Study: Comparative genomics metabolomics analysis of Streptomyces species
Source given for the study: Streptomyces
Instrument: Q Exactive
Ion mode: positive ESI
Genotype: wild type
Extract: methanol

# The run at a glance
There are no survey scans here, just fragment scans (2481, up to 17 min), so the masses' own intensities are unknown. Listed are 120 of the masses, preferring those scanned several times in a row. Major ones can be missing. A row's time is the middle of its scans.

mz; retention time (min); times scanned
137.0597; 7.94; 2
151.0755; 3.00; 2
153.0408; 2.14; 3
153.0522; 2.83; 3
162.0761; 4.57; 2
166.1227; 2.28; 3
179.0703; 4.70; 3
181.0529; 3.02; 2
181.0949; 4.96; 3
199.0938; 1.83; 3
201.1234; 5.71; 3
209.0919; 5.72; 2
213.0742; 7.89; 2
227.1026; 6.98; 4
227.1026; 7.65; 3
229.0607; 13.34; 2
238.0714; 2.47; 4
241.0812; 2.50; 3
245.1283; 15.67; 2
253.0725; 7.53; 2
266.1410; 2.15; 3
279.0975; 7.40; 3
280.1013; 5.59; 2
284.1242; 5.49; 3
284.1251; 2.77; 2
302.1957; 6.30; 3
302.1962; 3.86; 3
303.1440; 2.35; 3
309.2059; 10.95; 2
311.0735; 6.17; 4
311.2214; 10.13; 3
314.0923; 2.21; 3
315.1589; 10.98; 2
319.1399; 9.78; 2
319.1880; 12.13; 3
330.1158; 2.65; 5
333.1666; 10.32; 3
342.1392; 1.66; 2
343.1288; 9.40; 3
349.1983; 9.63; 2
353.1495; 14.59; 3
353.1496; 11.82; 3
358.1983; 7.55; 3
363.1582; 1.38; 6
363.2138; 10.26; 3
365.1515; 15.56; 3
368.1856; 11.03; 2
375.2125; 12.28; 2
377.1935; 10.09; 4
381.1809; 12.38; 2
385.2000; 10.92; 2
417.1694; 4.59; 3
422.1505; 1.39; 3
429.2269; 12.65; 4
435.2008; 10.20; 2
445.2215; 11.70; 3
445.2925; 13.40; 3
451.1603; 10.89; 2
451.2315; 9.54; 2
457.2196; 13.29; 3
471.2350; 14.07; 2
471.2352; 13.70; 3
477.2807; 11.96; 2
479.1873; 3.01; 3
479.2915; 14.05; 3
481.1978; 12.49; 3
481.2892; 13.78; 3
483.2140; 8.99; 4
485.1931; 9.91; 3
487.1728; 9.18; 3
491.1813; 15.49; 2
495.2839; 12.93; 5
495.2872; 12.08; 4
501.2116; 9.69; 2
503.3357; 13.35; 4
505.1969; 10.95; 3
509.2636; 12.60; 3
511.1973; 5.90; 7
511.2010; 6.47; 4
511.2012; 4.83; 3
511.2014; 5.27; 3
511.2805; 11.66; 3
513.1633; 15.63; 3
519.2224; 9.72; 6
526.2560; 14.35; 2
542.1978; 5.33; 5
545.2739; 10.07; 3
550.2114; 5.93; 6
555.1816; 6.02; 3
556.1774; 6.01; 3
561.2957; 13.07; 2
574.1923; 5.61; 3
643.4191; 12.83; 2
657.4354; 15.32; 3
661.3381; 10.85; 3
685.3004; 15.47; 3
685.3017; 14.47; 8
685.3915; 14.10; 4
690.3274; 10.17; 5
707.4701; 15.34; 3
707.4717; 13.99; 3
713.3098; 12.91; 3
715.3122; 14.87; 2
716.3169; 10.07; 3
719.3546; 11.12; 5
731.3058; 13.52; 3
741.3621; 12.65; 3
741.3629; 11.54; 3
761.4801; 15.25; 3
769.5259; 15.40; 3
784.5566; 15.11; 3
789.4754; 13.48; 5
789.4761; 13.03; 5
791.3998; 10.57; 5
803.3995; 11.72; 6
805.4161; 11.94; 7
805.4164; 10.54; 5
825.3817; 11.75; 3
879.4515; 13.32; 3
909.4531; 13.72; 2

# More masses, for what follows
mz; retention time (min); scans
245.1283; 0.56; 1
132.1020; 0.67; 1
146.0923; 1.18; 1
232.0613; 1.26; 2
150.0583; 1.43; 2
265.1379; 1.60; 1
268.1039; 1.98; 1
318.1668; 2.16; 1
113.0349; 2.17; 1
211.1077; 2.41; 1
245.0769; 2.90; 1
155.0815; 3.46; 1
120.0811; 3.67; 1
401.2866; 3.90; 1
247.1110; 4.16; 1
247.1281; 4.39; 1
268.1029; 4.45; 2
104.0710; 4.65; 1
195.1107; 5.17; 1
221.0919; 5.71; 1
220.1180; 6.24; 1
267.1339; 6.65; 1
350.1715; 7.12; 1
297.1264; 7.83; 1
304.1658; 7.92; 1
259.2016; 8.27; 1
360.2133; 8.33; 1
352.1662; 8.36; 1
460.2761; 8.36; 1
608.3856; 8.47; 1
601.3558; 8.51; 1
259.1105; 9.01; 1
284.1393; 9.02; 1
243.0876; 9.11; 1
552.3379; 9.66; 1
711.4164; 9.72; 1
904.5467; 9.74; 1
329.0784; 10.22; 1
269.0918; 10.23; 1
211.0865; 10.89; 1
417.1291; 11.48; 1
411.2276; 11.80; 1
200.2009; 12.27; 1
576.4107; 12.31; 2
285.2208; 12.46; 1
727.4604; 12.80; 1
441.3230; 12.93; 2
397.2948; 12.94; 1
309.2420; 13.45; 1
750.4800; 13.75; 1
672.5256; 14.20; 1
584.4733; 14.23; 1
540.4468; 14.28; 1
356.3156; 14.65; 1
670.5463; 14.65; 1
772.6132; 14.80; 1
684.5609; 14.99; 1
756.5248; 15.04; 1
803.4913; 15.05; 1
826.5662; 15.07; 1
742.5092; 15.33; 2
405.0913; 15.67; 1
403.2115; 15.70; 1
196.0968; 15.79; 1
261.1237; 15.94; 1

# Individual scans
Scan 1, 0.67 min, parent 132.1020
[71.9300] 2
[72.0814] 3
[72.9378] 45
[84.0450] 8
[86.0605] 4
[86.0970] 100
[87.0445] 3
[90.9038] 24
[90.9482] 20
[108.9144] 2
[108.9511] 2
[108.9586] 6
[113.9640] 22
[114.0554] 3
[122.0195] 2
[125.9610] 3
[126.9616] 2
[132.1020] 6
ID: Precursor loses CH2O2 to 86.0970. Fragment formulas: 86.0970 C5H12N+, 84.0450 C4H6NO+. Tentatively Leucine, CC(C)CC(N)C(=O)O or a related isomer (C6H13NO2, [M+H]+).

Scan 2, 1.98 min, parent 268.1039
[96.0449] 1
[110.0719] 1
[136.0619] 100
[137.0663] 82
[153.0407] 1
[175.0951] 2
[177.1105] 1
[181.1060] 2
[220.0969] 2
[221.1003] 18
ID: Best structure, with high confidence: Adenosine, Nc1ncnc2c1ncn2C1OC(CO)C(O)C1O (C10H13N5O4, [M+H]+). Confidence 0.95. Class: Purine nucleosides.
Structure candidates for C10H13N5O4 [M+H]+, most likely first: Adenosine, Nc1ncnc2c1ncn2C1OC(CO)C(O)C1O: 95%; not listed: 5%

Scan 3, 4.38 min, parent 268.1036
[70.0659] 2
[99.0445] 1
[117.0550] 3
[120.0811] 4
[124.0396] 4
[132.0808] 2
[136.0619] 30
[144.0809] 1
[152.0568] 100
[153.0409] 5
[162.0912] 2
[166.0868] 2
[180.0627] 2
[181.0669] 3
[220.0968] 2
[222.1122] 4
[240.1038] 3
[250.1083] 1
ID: Assigned product ions: 153.0409 C5H5N4O2+, 152.0568 C5H6N5O+, 117.0550 C5H9O3+, 99.0445 C5H7O2+. [M+H]+ of C10H13N5O4. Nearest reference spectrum 2'-Deoxyguanosine, N=c1nc(O)c2ncn(C3CC(O)C(CO)O3)c2[nH]1; the fit is partial, so an isomer is as likely.

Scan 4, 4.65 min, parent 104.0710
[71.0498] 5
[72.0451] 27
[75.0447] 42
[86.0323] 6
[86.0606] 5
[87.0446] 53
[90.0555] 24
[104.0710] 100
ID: Precursor loses NH3 to 87.0446, CH4O to 72.0451. Assigned product ions: 90.0555 C3H8NO2+, 87.0446 C4H7O2+, 75.0447 C3H7O2+, 72.0451 C3H6NO+. Tentatively Beta-alanine methyl ester, COC(=O)CCN or a related isomer (C4H9NO2, [M+H]+). Confidence 0.60.
Structure candidates for C4H9NO2 [M+H]+, most likely first: Beta-alanine methyl ester, COC(=O)CCN: 29%; not listed: 71%

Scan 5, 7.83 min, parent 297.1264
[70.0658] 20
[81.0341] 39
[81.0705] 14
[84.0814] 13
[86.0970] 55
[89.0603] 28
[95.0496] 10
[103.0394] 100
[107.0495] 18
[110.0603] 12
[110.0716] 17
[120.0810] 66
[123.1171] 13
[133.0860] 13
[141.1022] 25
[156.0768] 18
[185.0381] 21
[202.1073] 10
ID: [M+H]+ of C14H20N2O3S; probably H-Phe-Met-OH, CSCCC(NC(=O)C(N)Cc1ccccc1)C(=O)O or a near isomer. Confidence 0.88. Class: Carboxylic acids and derivatives. A better scan would help confirm this.

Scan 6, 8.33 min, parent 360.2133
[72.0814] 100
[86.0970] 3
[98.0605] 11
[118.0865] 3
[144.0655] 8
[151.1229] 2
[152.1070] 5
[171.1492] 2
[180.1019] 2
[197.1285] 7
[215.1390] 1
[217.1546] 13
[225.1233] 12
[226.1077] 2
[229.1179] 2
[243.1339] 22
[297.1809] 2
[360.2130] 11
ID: Fragment formulas: 243.1339 C11H19N2O4+, 72.0814 C4H10N+. Tentatively CC(C)C(NC(=O)C(NC(=O)CCCC(N)C(=O)O)C(C)C)C(=O)O or a related isomer (C16H29N3O6, [M+H]+). Confidence 0.52. Class: Carboxylic acids and derivatives.
Structure candidates for C16H29N3O6 [M+H]+, most likely first: CC(C)C(NC(=O)C(NC(=O)CCCC(N)C(=O)O)C(C)C)C(=O)O: 39%; not listed: 61%

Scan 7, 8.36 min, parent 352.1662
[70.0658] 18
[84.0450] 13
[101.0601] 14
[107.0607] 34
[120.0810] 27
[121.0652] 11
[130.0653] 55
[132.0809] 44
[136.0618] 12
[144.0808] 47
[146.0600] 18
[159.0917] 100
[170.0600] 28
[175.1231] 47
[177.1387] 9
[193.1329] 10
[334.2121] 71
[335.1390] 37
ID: Tentatively Trp-Phe, NC(Cc1c[nH]c2ccccc12)C(=O)NC(Cc1ccccc1)C(=O)O or a related isomer (C20H21N3O3, [M+H]+). Confidence 0.53. Class: Carboxylic acids and derivatives. A better scan would help confirm this.

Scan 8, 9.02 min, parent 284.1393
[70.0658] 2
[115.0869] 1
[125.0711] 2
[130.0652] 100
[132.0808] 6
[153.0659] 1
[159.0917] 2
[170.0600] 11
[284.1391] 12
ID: Fragment formulas: 170.0600 C11H8NO+, 159.0917 C10H11N2+, 132.0808 C9H10N+, 130.0652 C9H8N+. Putatively cyclo(L-Trp-L-Pro) (C16H17N3O2, [M+H]+): O=C1NC(Cc2c[nH]c3ccccc23)C(=O)N2CCCC12

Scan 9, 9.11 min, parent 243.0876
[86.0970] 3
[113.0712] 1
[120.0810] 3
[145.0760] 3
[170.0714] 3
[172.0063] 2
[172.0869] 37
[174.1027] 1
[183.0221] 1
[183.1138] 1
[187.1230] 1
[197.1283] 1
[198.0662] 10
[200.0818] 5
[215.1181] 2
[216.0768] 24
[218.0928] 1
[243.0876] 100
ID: Assigned ions: 216.0768 C11H10N3O2+, 200.0818 C11H10N3O+, 198.0662 C11H8N3O+, 172.0869 C10H10N3+. lumichrome, C12H10N4O2, [M+H]+, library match (level 2). SMILES Cc1cc2nc3[nH]c(=O)[nH]c(=O)c3nc2cc1C

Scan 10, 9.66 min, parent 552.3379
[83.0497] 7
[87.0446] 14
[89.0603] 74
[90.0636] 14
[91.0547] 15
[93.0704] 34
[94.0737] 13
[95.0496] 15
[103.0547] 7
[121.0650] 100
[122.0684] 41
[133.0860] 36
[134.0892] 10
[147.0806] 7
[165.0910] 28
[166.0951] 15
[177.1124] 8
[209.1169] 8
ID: Fragment formulas: 121.0650 C8H9O+, 89.0603 C4H9O2+. Tentatively OCCOCCOCCOCCOCCOCCOCCOCCOCCOCCOc1ccccc1 or a related isomer (C26H46O11, [M+NH4]+). Confidence 0.52. Class: Phenol ethers.
Structure candidates for C26H46O11 [M+NH4]+, most likely first: OCCOCCOCCOCCOCCOCCOCCOCCOCCOCCOc1ccccc1: 42%; not listed: 58%

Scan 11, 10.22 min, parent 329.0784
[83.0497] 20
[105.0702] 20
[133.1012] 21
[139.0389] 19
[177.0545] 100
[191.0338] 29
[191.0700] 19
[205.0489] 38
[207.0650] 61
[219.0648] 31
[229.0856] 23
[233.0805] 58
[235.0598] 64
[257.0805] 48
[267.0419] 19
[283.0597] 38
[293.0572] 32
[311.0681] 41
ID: Precursor loses H2O to 311.0681, 2 H2O to 293.0572. Fragments: 235.0598 C12H11O5+, 233.0805 C13H13O4+, 207.0650 C11H11O4+, 177.0545 C10H9O3+. Tentatively Peyroisocoumarin A, COc1cc(O)c2c(=O)oc(CC(O)C(Cl)C(C)O)cc2c1 or a related isomer (C15H17ClO6, [M+H]+). Confidence 0.52. Class: Isocoumarins and derivatives.
Structure candidates for C15H17ClO6 [M+H]+, most likely first: Peyroisocoumarin A, COc1cc(O)c2c(=O)oc(CC(O)C(Cl)C(C)O)cc2c1: 41%; COc1cc(O)c2c(=O)oc(CC(O)CC(O)CCl)cc2c1 (in silico): 3%; not listed: 56%

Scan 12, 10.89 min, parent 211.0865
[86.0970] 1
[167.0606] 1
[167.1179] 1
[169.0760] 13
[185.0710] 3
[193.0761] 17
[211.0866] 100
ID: Precursor loses H2O to 193.0761, C2H2O to 169.0760. Fragment formulas: 193.0761 C13H9N2+, 185.0710 C11H9N2O+, 169.0760 C11H9N2+, 167.0606 C11H7N2+. [M+H]+ of C13H10N2O, probably 1-acetyl beta carboline, CC(=O)c1nccc2c1[nH]c1ccccc12. Confidence 0.74.
Structure candidates for C13H10N2O [M+H]+, most likely first: 1-acetyl beta carboline, CC(=O)c1nccc2c1[nH]c1ccccc12: 74%; 1-(9H-pyrido[3,4-b]indol-4-yl)ethanone, CC(=O)c1cncc2[nH]c3ccccc3c12: 5%; not listed: 21%

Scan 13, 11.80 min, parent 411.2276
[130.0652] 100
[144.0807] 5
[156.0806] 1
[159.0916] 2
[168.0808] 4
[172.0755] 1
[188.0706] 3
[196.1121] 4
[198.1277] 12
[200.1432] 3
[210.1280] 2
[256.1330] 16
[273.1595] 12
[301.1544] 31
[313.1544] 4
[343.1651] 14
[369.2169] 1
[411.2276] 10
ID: Precursor loses C5H8 to 343.1651. Peaks explained: 343.1651 C19H23N2O4+, 301.1544 C17H21N2O3+, 256.1330 C16H18NO2+, 130.0652 C9H8N+. Tentatively C=CC(C)(C)C12CC3C(=O)OC(CC(C)C)C(=O)N3C1N(C(C)=O)c1ccccc12 or a related isomer (C24H30N2O4, [M+H]+). Confidence 0.50. Class: Carboxylic acids and derivatives.
Structure candidates for C24H30N2O4 [M+H]+, most likely first: C=CC(C)(C)C12CC3C(=O)OC(CC(C)C)C(=O)N3C1N(C(C)=O)c1ccccc12: 39%; not listed: 61%

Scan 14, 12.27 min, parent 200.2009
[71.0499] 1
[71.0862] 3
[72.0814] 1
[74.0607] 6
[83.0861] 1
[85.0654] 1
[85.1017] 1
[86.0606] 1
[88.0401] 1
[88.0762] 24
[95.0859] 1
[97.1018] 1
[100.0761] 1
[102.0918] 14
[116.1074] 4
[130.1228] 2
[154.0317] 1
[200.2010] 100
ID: Fragment formulas: 102.0918 C5H12NO+, 88.0762 C4H10NO+, 74.0607 C3H8NO+. [M+H]+ of C12H25NO; probably Dodecanamide, CCCCCCCCCCCC(N)=O or a near isomer. Confidence 0.82. Class: Fatty Acyls.

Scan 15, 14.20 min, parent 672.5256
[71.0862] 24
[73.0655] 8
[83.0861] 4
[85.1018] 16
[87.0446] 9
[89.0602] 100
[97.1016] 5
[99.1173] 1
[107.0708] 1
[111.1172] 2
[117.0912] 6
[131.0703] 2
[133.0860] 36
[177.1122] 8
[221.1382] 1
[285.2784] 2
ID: Assigned product ions: 133.0860 C6H13O3+, 89.0602 C4H9O2+, 71.0862 C5H11+. Tentatively CCCCCCCCCCCCCCOCCOCCOCCOCCOCCOCCOCCOCCOCCOCCO or a related isomer (C34H70O11, [M+NH4]+). Confidence 0.59.

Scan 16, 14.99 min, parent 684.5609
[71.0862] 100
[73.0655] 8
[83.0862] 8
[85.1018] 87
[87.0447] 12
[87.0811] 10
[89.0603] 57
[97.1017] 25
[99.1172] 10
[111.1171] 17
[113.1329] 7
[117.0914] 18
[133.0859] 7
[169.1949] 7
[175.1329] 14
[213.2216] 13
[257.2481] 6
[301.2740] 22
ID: Assigned ions: 301.2740 C18H37O3+, 97.1017 C7H13+, 85.1018 C6H13+, 71.0862 C5H11+. Tentatively CCCCCCCCCCCCCOCC(C)OCC(C)OCC(C)OCC(C)OCC(C)OCCOCCOCCOCCO or a related isomer (C36H74O10, [M+NH4]+). Confidence 0.52. Class: Organooxygen compounds.

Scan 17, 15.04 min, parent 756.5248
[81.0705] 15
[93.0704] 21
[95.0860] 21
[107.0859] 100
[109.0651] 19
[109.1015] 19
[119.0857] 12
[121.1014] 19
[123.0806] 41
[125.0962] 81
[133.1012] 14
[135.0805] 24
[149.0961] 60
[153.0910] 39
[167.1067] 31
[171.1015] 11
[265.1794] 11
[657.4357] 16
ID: Assigned ions: 125.0962 C8H13O+, 107.0859 C8H11+. Tentatively COCC1(O)OC(C2CC(C)C(C3(C)CCC(C4(C)CC(C)C5(OC(CC6CCC(C)C(C(C)C(=O)O)O6)CC(OC)C5C)O4)O3)O2)C(C)CC1C or a related isomer (C41H70O11, [M+NH4]+). Confidence 0.52.

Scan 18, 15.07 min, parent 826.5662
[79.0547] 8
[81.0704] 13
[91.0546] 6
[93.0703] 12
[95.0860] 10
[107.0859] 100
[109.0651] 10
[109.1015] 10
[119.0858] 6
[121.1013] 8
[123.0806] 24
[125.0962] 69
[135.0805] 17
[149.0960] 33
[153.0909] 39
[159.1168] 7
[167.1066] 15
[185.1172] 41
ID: Assigned ions: 185.1172 C10H17O3+, 153.0909 C9H13O2+, 125.0962 C8H13O+, 107.0859 C8H11+. Tentatively COC1CC(CC2CCC(C)C(C(C)C(=O)O)O2)OC2(OC(C)(C3CCC(C)(C4OC(C5OC(COC(=O)C(C)C)(OC)C(C)CC5C)CC4C)O3)CC2C)C1C or a related isomer (C45H76O12, [M+NH4]+). Confidence 0.51.
Structure candidates for C45H76O12 [M+NH4]+, most likely first: COC1CC(CC2CCC(C)C(C(C)C(=O)O)O2)OC2(OC(C)(C3CCC(C)(C4OC(C5OC(COC(=O)C(C)C)(OC)C(C)CC5C)CC4C)O3)CC2C)C1C: 18%; COC(=O)C(C)C1OC(CC2CC(OC)C(C)C3(O2)OC(C)(C2CCC(C)(C4OC(C5OC(O)(COC(=O)C(C)C)C(C)CC5C)CC4C)O2)CC3C)CCC1C (in silico): 3%; not listed: 79%

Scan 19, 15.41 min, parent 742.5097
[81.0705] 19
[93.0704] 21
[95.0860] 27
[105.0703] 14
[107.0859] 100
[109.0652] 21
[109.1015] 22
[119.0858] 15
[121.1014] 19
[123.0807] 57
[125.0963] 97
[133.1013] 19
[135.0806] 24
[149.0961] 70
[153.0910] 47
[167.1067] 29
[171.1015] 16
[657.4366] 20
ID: Fragments: 149.0961 C10H13O+, 125.0963 C8H13O+, 107.0859 C8H11+. Tentatively Nigericin, COC1CC(CC2CCC(C)C(C(C)C(=O)O)O2)OC2(OC(C)(C3CCC(C)(C4OC(C5OC(O)(CO)C(C)CC5C)CC4C)O3)CC2C)C1C (C40H68O11, [M+NH4]+). Confidence 0.53.
Structure candidates for C40H68O11 [M+NH4]+, most likely first: Nigericin, COC1CC(CC2CCC(C)C(C(C)C(=O)O)O2)OC2(OC(C)(C3CCC(C)(C4OC(C5OC(O)(CO)C(C)CC5C)CC4C)O3)CC2C)C1C: 53%; Abierixin, COC1CC(CC(O)CCC(C)C=C(C)C(=O)O)OC2(OC(C)(C3CCC(C)(C4OC(C5OC(O)(CO)C(C)CC5C)CC4C)O3)CC2C)C1C: 12%; CC1CC(C)C(O)(CO)OC1C1CC(C)C(C2(C)CCC(C3(C)CC(C)C4(OC(CC5CCC(C)C(C(C)C(=O)O)O5)CC(CO)C4C)O3)O2)O1: 4%; not listed: 31%

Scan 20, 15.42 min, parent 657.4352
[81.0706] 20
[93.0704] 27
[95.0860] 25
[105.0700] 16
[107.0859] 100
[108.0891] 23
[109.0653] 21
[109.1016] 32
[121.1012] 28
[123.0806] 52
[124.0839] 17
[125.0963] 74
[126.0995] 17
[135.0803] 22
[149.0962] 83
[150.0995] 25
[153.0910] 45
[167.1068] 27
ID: Assigned ions: 149.0962 C10H13O+, 125.0963 C8H13O+, 123.0806 C8H11O+, 107.0859 C8H11+. Tentatively C=CC=CCCC1OC2CCC3(C)OC4C(O)CC5(C)OC(CCC=C(C)C(C)=CC=O)C(C)CC5OC4CC3OC2CCC1(C)O or a related isomer (C39H60O8, [M+H]+). Confidence 0.51.
Structure candidates for C39H60O8 [M+H]+, most likely first: C=CC=CCCC1OC2CCC3(C)OC4C(O)CC5(C)OC(CCC=C(C)C(C)=CC=O)C(C)CC5OC4CC3OC2CCC1(C)O: 15%; C=CC=CCCC1CC(C)(O)CC2OC3CC4OC5CC(C)C(CCC=C(C)C(C)=CC=O)OC5(C)CC(O)C4OC3(C)CCC2O1: 10%; not listed: 75%

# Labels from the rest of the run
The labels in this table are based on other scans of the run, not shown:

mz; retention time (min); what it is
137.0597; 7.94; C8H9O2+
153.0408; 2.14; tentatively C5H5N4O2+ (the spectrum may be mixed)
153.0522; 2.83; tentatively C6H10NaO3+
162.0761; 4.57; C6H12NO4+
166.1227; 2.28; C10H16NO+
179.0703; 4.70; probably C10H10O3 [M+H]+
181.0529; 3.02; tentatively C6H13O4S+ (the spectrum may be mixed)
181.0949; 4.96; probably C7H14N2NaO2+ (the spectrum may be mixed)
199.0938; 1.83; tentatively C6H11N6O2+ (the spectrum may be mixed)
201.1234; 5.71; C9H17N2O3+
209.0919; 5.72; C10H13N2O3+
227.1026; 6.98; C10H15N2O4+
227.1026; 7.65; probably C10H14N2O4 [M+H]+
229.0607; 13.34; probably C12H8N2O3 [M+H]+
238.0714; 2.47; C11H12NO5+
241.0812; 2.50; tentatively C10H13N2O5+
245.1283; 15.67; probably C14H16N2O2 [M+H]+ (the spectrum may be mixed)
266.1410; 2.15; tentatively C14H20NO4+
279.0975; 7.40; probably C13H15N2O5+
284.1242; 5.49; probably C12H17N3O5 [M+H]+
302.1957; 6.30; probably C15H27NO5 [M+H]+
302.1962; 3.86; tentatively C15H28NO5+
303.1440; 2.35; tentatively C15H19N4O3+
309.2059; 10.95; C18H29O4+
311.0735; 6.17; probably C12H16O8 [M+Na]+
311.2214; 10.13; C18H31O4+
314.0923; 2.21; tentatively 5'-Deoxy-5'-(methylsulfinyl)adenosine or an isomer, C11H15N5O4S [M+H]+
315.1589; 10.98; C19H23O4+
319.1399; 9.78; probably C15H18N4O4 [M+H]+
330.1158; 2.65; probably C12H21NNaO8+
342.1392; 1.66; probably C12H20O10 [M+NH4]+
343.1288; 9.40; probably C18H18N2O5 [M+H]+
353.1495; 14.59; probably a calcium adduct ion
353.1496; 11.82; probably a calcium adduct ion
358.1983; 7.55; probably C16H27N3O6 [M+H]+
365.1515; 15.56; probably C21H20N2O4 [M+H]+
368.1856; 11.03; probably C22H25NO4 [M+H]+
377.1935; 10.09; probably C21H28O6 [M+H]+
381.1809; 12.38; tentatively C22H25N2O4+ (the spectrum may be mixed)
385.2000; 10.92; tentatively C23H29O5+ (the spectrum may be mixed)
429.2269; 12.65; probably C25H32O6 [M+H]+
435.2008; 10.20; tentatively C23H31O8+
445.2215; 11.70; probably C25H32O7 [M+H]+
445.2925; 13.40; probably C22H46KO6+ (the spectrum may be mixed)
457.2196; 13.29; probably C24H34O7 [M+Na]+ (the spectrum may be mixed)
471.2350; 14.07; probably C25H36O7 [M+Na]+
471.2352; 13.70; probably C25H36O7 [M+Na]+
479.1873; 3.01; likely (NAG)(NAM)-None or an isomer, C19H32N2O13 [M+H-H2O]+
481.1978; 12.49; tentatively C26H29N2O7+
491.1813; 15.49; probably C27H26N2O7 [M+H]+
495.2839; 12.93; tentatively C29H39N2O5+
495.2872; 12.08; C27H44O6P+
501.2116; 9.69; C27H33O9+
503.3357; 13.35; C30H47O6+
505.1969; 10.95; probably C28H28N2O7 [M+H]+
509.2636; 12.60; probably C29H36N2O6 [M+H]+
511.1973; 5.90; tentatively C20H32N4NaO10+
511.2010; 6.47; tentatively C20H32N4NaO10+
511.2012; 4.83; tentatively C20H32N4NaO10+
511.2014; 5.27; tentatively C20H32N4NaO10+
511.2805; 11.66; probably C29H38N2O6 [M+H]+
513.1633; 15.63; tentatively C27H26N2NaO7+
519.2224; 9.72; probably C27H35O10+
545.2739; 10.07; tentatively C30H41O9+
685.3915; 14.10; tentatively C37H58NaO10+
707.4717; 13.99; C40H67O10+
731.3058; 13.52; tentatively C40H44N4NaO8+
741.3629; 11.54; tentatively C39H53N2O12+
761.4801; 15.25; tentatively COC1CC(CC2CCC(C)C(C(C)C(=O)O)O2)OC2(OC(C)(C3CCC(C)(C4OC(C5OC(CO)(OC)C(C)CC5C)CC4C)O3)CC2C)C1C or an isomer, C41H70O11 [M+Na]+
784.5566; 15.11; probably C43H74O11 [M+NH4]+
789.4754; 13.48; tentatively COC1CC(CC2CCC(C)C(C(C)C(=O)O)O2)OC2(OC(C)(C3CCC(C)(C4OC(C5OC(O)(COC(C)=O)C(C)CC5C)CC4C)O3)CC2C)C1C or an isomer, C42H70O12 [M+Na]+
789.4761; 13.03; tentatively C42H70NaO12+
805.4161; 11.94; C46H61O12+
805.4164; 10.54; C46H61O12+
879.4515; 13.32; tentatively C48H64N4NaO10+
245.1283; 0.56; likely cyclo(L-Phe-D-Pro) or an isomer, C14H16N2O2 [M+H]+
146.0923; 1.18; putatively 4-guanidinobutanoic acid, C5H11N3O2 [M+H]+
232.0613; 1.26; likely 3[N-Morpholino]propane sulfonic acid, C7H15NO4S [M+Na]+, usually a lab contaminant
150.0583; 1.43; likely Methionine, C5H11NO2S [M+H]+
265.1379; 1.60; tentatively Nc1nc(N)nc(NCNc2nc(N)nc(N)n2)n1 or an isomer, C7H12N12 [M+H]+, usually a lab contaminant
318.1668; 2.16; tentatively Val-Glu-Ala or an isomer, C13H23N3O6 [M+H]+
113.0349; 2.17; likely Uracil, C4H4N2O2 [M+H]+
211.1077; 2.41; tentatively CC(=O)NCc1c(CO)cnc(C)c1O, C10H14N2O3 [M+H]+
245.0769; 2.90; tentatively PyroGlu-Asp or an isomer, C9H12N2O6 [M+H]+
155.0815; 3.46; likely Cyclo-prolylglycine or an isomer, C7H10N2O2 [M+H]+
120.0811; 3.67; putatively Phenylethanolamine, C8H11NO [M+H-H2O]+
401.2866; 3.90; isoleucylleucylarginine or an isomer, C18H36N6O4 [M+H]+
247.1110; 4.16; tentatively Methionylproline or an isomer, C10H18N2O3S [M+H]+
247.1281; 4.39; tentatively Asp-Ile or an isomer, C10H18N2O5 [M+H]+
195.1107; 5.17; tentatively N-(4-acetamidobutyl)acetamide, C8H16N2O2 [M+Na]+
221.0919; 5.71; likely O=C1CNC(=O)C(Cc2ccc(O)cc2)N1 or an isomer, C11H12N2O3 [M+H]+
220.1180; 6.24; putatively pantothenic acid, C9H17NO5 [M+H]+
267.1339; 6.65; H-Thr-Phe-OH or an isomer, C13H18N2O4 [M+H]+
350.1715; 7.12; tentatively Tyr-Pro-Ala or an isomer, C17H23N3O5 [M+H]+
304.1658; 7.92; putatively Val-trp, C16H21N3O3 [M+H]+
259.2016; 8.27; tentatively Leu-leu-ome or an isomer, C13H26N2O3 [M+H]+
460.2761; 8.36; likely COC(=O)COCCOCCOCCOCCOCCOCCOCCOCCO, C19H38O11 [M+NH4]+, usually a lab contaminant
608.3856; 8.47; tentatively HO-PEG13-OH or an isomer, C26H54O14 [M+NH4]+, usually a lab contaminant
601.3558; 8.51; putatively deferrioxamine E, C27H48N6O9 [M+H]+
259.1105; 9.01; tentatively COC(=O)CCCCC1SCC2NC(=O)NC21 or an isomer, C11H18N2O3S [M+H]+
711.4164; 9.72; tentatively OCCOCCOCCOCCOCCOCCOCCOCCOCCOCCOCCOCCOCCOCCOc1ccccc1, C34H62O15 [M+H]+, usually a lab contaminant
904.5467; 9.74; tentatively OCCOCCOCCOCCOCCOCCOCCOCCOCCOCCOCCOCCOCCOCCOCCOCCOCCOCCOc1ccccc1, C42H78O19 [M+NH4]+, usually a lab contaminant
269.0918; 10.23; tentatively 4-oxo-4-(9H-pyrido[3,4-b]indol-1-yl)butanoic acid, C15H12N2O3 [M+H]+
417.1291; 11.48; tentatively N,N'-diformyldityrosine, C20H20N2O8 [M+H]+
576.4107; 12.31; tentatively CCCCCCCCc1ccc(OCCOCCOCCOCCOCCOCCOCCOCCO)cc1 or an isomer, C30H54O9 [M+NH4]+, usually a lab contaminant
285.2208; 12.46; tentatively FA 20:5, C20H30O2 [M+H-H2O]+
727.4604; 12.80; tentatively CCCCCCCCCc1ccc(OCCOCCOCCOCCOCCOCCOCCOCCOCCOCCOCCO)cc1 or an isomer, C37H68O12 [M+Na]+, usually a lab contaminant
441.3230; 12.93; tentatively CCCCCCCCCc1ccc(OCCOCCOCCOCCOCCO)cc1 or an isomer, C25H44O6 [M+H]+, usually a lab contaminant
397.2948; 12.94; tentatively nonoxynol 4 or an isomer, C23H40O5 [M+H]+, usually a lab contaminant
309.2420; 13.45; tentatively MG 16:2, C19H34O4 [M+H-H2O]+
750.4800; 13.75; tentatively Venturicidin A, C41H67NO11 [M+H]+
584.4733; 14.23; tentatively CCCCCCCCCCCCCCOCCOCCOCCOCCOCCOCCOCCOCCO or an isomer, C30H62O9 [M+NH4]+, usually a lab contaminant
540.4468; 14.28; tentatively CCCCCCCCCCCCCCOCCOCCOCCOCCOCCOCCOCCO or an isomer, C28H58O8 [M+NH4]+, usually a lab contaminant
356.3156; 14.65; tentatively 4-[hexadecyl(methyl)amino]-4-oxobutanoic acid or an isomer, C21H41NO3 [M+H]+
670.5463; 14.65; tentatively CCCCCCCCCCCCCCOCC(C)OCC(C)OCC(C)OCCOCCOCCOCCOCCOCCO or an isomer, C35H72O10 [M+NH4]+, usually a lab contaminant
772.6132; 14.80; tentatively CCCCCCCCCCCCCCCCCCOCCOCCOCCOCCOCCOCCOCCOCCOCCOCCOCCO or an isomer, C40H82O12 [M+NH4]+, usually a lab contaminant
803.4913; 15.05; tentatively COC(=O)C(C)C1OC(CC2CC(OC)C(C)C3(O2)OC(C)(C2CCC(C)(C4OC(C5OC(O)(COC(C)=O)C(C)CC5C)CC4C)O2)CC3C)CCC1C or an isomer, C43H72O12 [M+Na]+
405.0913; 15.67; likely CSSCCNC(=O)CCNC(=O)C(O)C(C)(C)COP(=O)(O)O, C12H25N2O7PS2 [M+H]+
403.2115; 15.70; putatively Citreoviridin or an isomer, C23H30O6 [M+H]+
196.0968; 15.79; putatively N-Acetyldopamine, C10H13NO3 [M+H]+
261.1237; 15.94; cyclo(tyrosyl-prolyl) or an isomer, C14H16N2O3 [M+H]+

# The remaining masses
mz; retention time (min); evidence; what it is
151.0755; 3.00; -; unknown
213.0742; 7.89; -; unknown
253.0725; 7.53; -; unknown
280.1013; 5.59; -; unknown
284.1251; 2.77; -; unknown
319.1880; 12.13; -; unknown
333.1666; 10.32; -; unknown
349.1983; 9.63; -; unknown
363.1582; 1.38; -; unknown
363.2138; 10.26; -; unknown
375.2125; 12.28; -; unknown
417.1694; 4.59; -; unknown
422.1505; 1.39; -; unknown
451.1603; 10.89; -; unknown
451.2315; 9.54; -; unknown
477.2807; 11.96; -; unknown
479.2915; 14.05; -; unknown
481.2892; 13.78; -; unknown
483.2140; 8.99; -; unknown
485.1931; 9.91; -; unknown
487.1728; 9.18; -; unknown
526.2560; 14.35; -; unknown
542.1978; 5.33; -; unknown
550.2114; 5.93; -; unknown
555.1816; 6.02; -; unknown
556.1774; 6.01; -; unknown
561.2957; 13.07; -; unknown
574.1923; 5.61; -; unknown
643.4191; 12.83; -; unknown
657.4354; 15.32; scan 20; tentatively C=CC=CCCC1OC2CCC3(C)OC4C(O)CC5(C)OC(CCC=C(C)C(C)=CC=O)C(C)CC5OC4CC3OC2CCC1(C)O or an isomer, C39H60O8 [M+H]+
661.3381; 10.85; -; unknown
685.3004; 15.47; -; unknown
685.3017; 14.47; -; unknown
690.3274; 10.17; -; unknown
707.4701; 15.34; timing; probably [M+H-H2O]+ of the molecule that gives 742.5092 (tentatively Nigericin)
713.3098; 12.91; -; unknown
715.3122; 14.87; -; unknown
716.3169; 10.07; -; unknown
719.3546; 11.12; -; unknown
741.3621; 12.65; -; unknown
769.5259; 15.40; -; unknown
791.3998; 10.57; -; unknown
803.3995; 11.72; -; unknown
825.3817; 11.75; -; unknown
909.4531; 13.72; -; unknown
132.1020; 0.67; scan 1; tentatively Leucine or an isomer, C6H13NO2 [M+H]+
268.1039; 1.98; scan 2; Adenosine, C10H13N5O4 [M+H]+
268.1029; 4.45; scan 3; tentatively 2'-Deoxyguanosine or an isomer, C10H13N5O4 [M+H]+
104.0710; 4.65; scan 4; tentatively Beta-alanine methyl ester or an isomer, C4H9NO2 [M+H]+
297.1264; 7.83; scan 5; likely H-Phe-Met-OH or an isomer, C14H20N2O3S [M+H]+
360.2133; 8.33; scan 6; tentatively CC(C)C(NC(=O)C(NC(=O)CCCC(N)C(=O)O)C(C)C)C(=O)O or an isomer, C16H29N3O6 [M+H]+
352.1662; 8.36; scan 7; tentatively Trp-Phe or an isomer, C20H21N3O3 [M+H]+
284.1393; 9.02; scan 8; putatively cyclo(L-Trp-L-Pro), C16H17N3O2 [M+H]+
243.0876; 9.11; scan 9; putatively lumichrome, C12H10N4O2 [M+H]+
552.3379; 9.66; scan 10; tentatively OCCOCCOCCOCCOCCOCCOCCOCCOCCOCCOc1ccccc1 or an isomer, C26H46O11 [M+NH4]+, usually a lab contaminant
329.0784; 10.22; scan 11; tentatively Peyroisocoumarin A or an isomer, C15H17ClO6 [M+H]+
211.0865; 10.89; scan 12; likely 1-acetyl beta carboline, C13H10N2O [M+H]+
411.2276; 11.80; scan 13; tentatively C=CC(C)(C)C12CC3C(=O)OC(CC(C)C)C(=O)N3C1N(C(C)=O)c1ccccc12 or an isomer, C24H30N2O4 [M+H]+
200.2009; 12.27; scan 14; likely Dodecanamide or an isomer, C12H25NO [M+H]+, usually a lab contaminant
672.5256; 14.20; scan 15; tentatively CCCCCCCCCCCCCCOCCOCCOCCOCCOCCOCCOCCOCCOCCOCCO or an isomer, C34H70O11 [M+NH4]+, usually a lab contaminant
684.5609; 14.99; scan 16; tentatively CCCCCCCCCCCCCOCC(C)OCC(C)OCC(C)OCC(C)OCC(C)OCCOCCOCCOCCO or an isomer, C36H74O10 [M+NH4]+, usually a lab contaminant
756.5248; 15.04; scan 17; tentatively COCC1(O)OC(C2CC(C)C(C3(C)CCC(C4(C)CC(C)C5(OC(CC6CCC(C)C(C(C)C(=O)O)O6)CC(OC)C5C)O4)O3)O2)C(C)CC1C or an isomer, C41H70O11 [M+NH4]+
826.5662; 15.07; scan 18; tentatively COC1CC(CC2CCC(C)C(C(C)C(=O)O)O2)OC2(OC(C)(C3CCC(C)(C4OC(C5OC(COC(=O)C(C)C)(OC)C(C)CC5C)CC4C)O3)CC2C)C1C or an isomer, C45H76O12 [M+NH4]+
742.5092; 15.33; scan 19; tentatively Nigericin, C40H68O11 [M+NH4]+

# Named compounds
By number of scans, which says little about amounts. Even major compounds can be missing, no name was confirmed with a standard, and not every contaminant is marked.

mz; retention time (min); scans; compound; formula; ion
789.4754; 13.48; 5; tentatively COC1CC(CC2CCC(C)C(C(C)C(=O)O)O2)OC2(OC(C)(C3CCC(C)(C4OC(C5OC(O)(COC(C)=O)C(C)CC5C)CC4C)O3)CC2C)C1C or an isomer; C42H70O12; [M+Na]+
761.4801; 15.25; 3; tentatively COC1CC(CC2CCC(C)C(C(C)C(=O)O)O2)OC2(OC(C)(C3CCC(C)(C4OC(C5OC(CO)(OC)C(C)CC5C)CC4C)O3)CC2C)C1C or an isomer; C41H70O11; [M+Na]+
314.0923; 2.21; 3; tentatively 5'-Deoxy-5'-(methylsulfinyl)adenosine or an isomer; C11H15N5O4S; [M+H]+
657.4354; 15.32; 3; tentatively C=CC=CCCC1OC2CCC3(C)OC4C(O)CC5(C)OC(CCC=C(C)C(C)=CC=O)C(C)CC5OC4CC3OC2CCC1(C)O or an isomer; C39H60O8; [M+H]+
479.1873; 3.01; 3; likely (NAG)(NAM)-None or an isomer; C19H32N2O13; [M+H-H2O]+
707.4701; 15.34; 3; tentatively Nigericin; C40H68O11; probably [M+H-H2O]+
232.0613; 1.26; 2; likely 3[N-Morpholino]propane sulfonic acid, usually a lab contaminant; C7H15NO4S; [M+Na]+
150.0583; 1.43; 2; likely Methionine; C5H11NO2S; [M+H]+
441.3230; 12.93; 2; tentatively CCCCCCCCCc1ccc(OCCOCCOCCOCCOCCO)cc1 or an isomer, usually a lab contaminant; C25H44O6; [M+H]+
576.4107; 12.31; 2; tentatively CCCCCCCCc1ccc(OCCOCCOCCOCCOCCOCCOCCOCCO)cc1 or an isomer, usually a lab contaminant; C30H54O9; [M+NH4]+
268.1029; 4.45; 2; tentatively 2'-Deoxyguanosine or an isomer; C10H13N5O4; [M+H]+
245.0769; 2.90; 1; tentatively PyroGlu-Asp or an isomer; C9H12N2O6; [M+H]+
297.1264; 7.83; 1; likely H-Phe-Met-OH or an isomer; C14H20N2O3S; [M+H]+
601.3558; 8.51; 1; putatively deferrioxamine E; C27H48N6O9; [M+H]+
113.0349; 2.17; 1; likely Uracil; C4H4N2O2; [M+H]+
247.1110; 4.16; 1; tentatively Methionylproline or an isomer; C10H18N2O3S; [M+H]+
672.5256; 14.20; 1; tentatively CCCCCCCCCCCCCCOCCOCCOCCOCCOCCOCCOCCOCCOCCOCCO or an isomer, usually a lab contaminant; C34H70O11; [M+NH4]+
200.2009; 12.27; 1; likely Dodecanamide or an isomer, usually a lab contaminant; C12H25NO; [M+H]+
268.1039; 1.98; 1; Adenosine; C10H13N5O4; [M+H]+
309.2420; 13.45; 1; tentatively MG 16:2; C19H34O4; [M+H-H2O]+
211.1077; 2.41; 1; tentatively CC(=O)NCc1c(CO)cnc(C)c1O; C10H14N2O3; [M+H]+
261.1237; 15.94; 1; cyclo(tyrosyl-prolyl) or an isomer; C14H16N2O3; [M+H]+
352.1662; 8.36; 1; tentatively Trp-Phe or an isomer; C20H21N3O3; [M+H]+
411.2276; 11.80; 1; tentatively C=CC(C)(C)C12CC3C(=O)OC(CC(C)C)C(=O)N3C1N(C(C)=O)c1ccccc12 or an isomer; C24H30N2O4; [M+H]+
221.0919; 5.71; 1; likely O=C1CNC(=O)C(Cc2ccc(O)cc2)N1 or an isomer; C11H12N2O3; [M+H]+
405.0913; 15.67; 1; likely CSSCCNC(=O)CCNC(=O)C(O)C(C)(C)COP(=O)(O)O; C12H25N2O7PS2; [M+H]+
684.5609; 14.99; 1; tentatively CCCCCCCCCCCCCOCC(C)OCC(C)OCC(C)OCC(C)OCC(C)OCCOCCOCCOCCO or an isomer, usually a lab contaminant; C36H74O10; [M+NH4]+
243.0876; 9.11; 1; putatively lumichrome; C12H10N4O2; [M+H]+
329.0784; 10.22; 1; tentatively Peyroisocoumarin A or an isomer; C15H17ClO6; [M+H]+
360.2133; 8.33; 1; tentatively CC(C)C(NC(=O)C(NC(=O)CCCC(N)C(=O)O)C(C)C)C(=O)O or an isomer; C16H29N3O6; [M+H]+
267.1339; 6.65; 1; H-Thr-Phe-OH or an isomer; C13H18N2O4; [M+H]+
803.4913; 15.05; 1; tentatively COC(=O)C(C)C1OC(CC2CC(OC)C(C)C3(O2)OC(C)(C2CCC(C)(C4OC(C5OC(O)(COC(C)=O)C(C)CC5C)CC4C)O2)CC3C)CCC1C or an isomer; C43H72O12; [M+Na]+
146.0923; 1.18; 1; putatively 4-guanidinobutanoic acid; C5H11N3O2; [M+H]+
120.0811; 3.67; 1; putatively Phenylethanolamine; C8H11NO; [M+H-H2O]+
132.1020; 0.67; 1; tentatively Leucine or an isomer; C6H13NO2; [M+H]+
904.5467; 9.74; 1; tentatively OCCOCCOCCOCCOCCOCCOCCOCCOCCOCCOCCOCCOCCOCCOCCOCCOCCOCCOc1ccccc1, usually a lab contaminant; C42H78O19; [M+NH4]+
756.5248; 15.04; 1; tentatively COCC1(O)OC(C2CC(C)C(C3(C)CCC(C4(C)CC(C)C5(OC(CC6CCC(C)C(C(C)C(=O)O)O6)CC(OC)C5C)O4)O3)O2)C(C)CC1C or an isomer; C41H70O11; [M+NH4]+
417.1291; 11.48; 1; tentatively N,N'-diformyldityrosine; C20H20N2O8; [M+H]+
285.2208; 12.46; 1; tentatively FA 20:5; C20H30O2; [M+H-H2O]+
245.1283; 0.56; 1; likely cyclo(L-Phe-D-Pro) or an isomer; C14H16N2O2; [M+H]+
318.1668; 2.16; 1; tentatively Val-Glu-Ala or an isomer; C13H23N3O6; [M+H]+
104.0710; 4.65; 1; tentatively Beta-alanine methyl ester or an isomer; C4H9NO2; [M+H]+
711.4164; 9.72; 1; tentatively OCCOCCOCCOCCOCCOCCOCCOCCOCCOCCOCCOCCOCCOCCOc1ccccc1, usually a lab contaminant; C34H62O15; [M+H]+
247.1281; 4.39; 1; tentatively Asp-Ile or an isomer; C10H18N2O5; [M+H]+
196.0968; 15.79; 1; putatively N-Acetyldopamine; C10H13NO3; [M+H]+
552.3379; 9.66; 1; tentatively OCCOCCOCCOCCOCCOCCOCCOCCOCCOCCOc1ccccc1 or an isomer, usually a lab contaminant; C26H46O11; [M+NH4]+
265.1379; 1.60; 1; tentatively Nc1nc(N)nc(NCNc2nc(N)nc(N)n2)n1 or an isomer, usually a lab contaminant; C7H12N12; [M+H]+
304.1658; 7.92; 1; putatively Val-trp; C16H21N3O3; [M+H]+
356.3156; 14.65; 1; tentatively 4-[hexadecyl(methyl)amino]-4-oxobutanoic acid or an isomer; C21H41NO3; [M+H]+
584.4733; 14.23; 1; tentatively CCCCCCCCCCCCCCOCCOCCOCCOCCOCCOCCOCCOCCO or an isomer, usually a lab contaminant; C30H62O9; [M+NH4]+
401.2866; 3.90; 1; isoleucylleucylarginine or an isomer; C18H36N6O4; [M+H]+
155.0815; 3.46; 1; likely Cyclo-prolylglycine or an isomer; C7H10N2O2; [M+H]+
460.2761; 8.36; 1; likely COC(=O)COCCOCCOCCOCCOCCOCCOCCOCCO, usually a lab contaminant; C19H38O11; [M+NH4]+
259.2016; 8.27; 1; tentatively Leu-leu-ome or an isomer; C13H26N2O3; [M+H]+
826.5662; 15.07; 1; tentatively COC1CC(CC2CCC(C)C(C(C)C(=O)O)O2)OC2(OC(C)(C3CCC(C)(C4OC(C5OC(COC(=O)C(C)C)(OC)C(C)CC5C)CC4C)O3)CC2C)C1C or an isomer; C45H76O12; [M+NH4]+
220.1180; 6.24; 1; putatively pantothenic acid; C9H17NO5; [M+H]+
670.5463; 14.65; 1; tentatively CCCCCCCCCCCCCCOCC(C)OCC(C)OCC(C)OCCOCCOCCOCCOCCOCCO or an isomer, usually a lab contaminant; C35H72O10; [M+NH4]+
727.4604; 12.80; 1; tentatively CCCCCCCCCc1ccc(OCCOCCOCCOCCOCCOCCOCCOCCOCCOCCOCCO)cc1 or an isomer, usually a lab contaminant; C37H68O12; [M+Na]+
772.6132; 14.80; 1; tentatively CCCCCCCCCCCCCCCCCCOCCOCCOCCOCCOCCOCCOCCOCCOCCOCCOCCO or an isomer, usually a lab contaminant; C40H82O12; [M+NH4]+
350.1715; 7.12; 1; tentatively Tyr-Pro-Ala or an isomer; C17H23N3O5; [M+H]+
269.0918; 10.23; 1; tentatively 4-oxo-4-(9H-pyrido[3,4-b]indol-1-yl)butanoic acid; C15H12N2O3; [M+H]+
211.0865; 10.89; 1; likely 1-acetyl beta carboline; C13H10N2O; [M+H]+
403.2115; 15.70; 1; putatively Citreoviridin or an isomer; C23H30O6; [M+H]+
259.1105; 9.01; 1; tentatively COC(=O)CCCCC1SCC2NC(=O)NC21 or an isomer; C11H18N2O3S; [M+H]+
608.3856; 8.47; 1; tentatively HO-PEG13-OH or an isomer, usually a lab contaminant; C26H54O14; [M+NH4]+
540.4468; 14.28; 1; tentatively CCCCCCCCCCCCCCOCCOCCOCCOCCOCCOCCOCCO or an isomer, usually a lab contaminant; C28H58O8; [M+NH4]+
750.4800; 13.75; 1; tentatively Venturicidin A; C41H67NO11; [M+H]+
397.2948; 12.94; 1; tentatively nonoxynol 4 or an isomer, usually a lab contaminant; C23H40O5; [M+H]+
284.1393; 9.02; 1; putatively cyclo(L-Trp-L-Pro); C16H17N3O2; [M+H]+
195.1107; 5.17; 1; tentatively N-(4-acetamidobutyl)acetamide; C8H16N2O2; [M+Na]+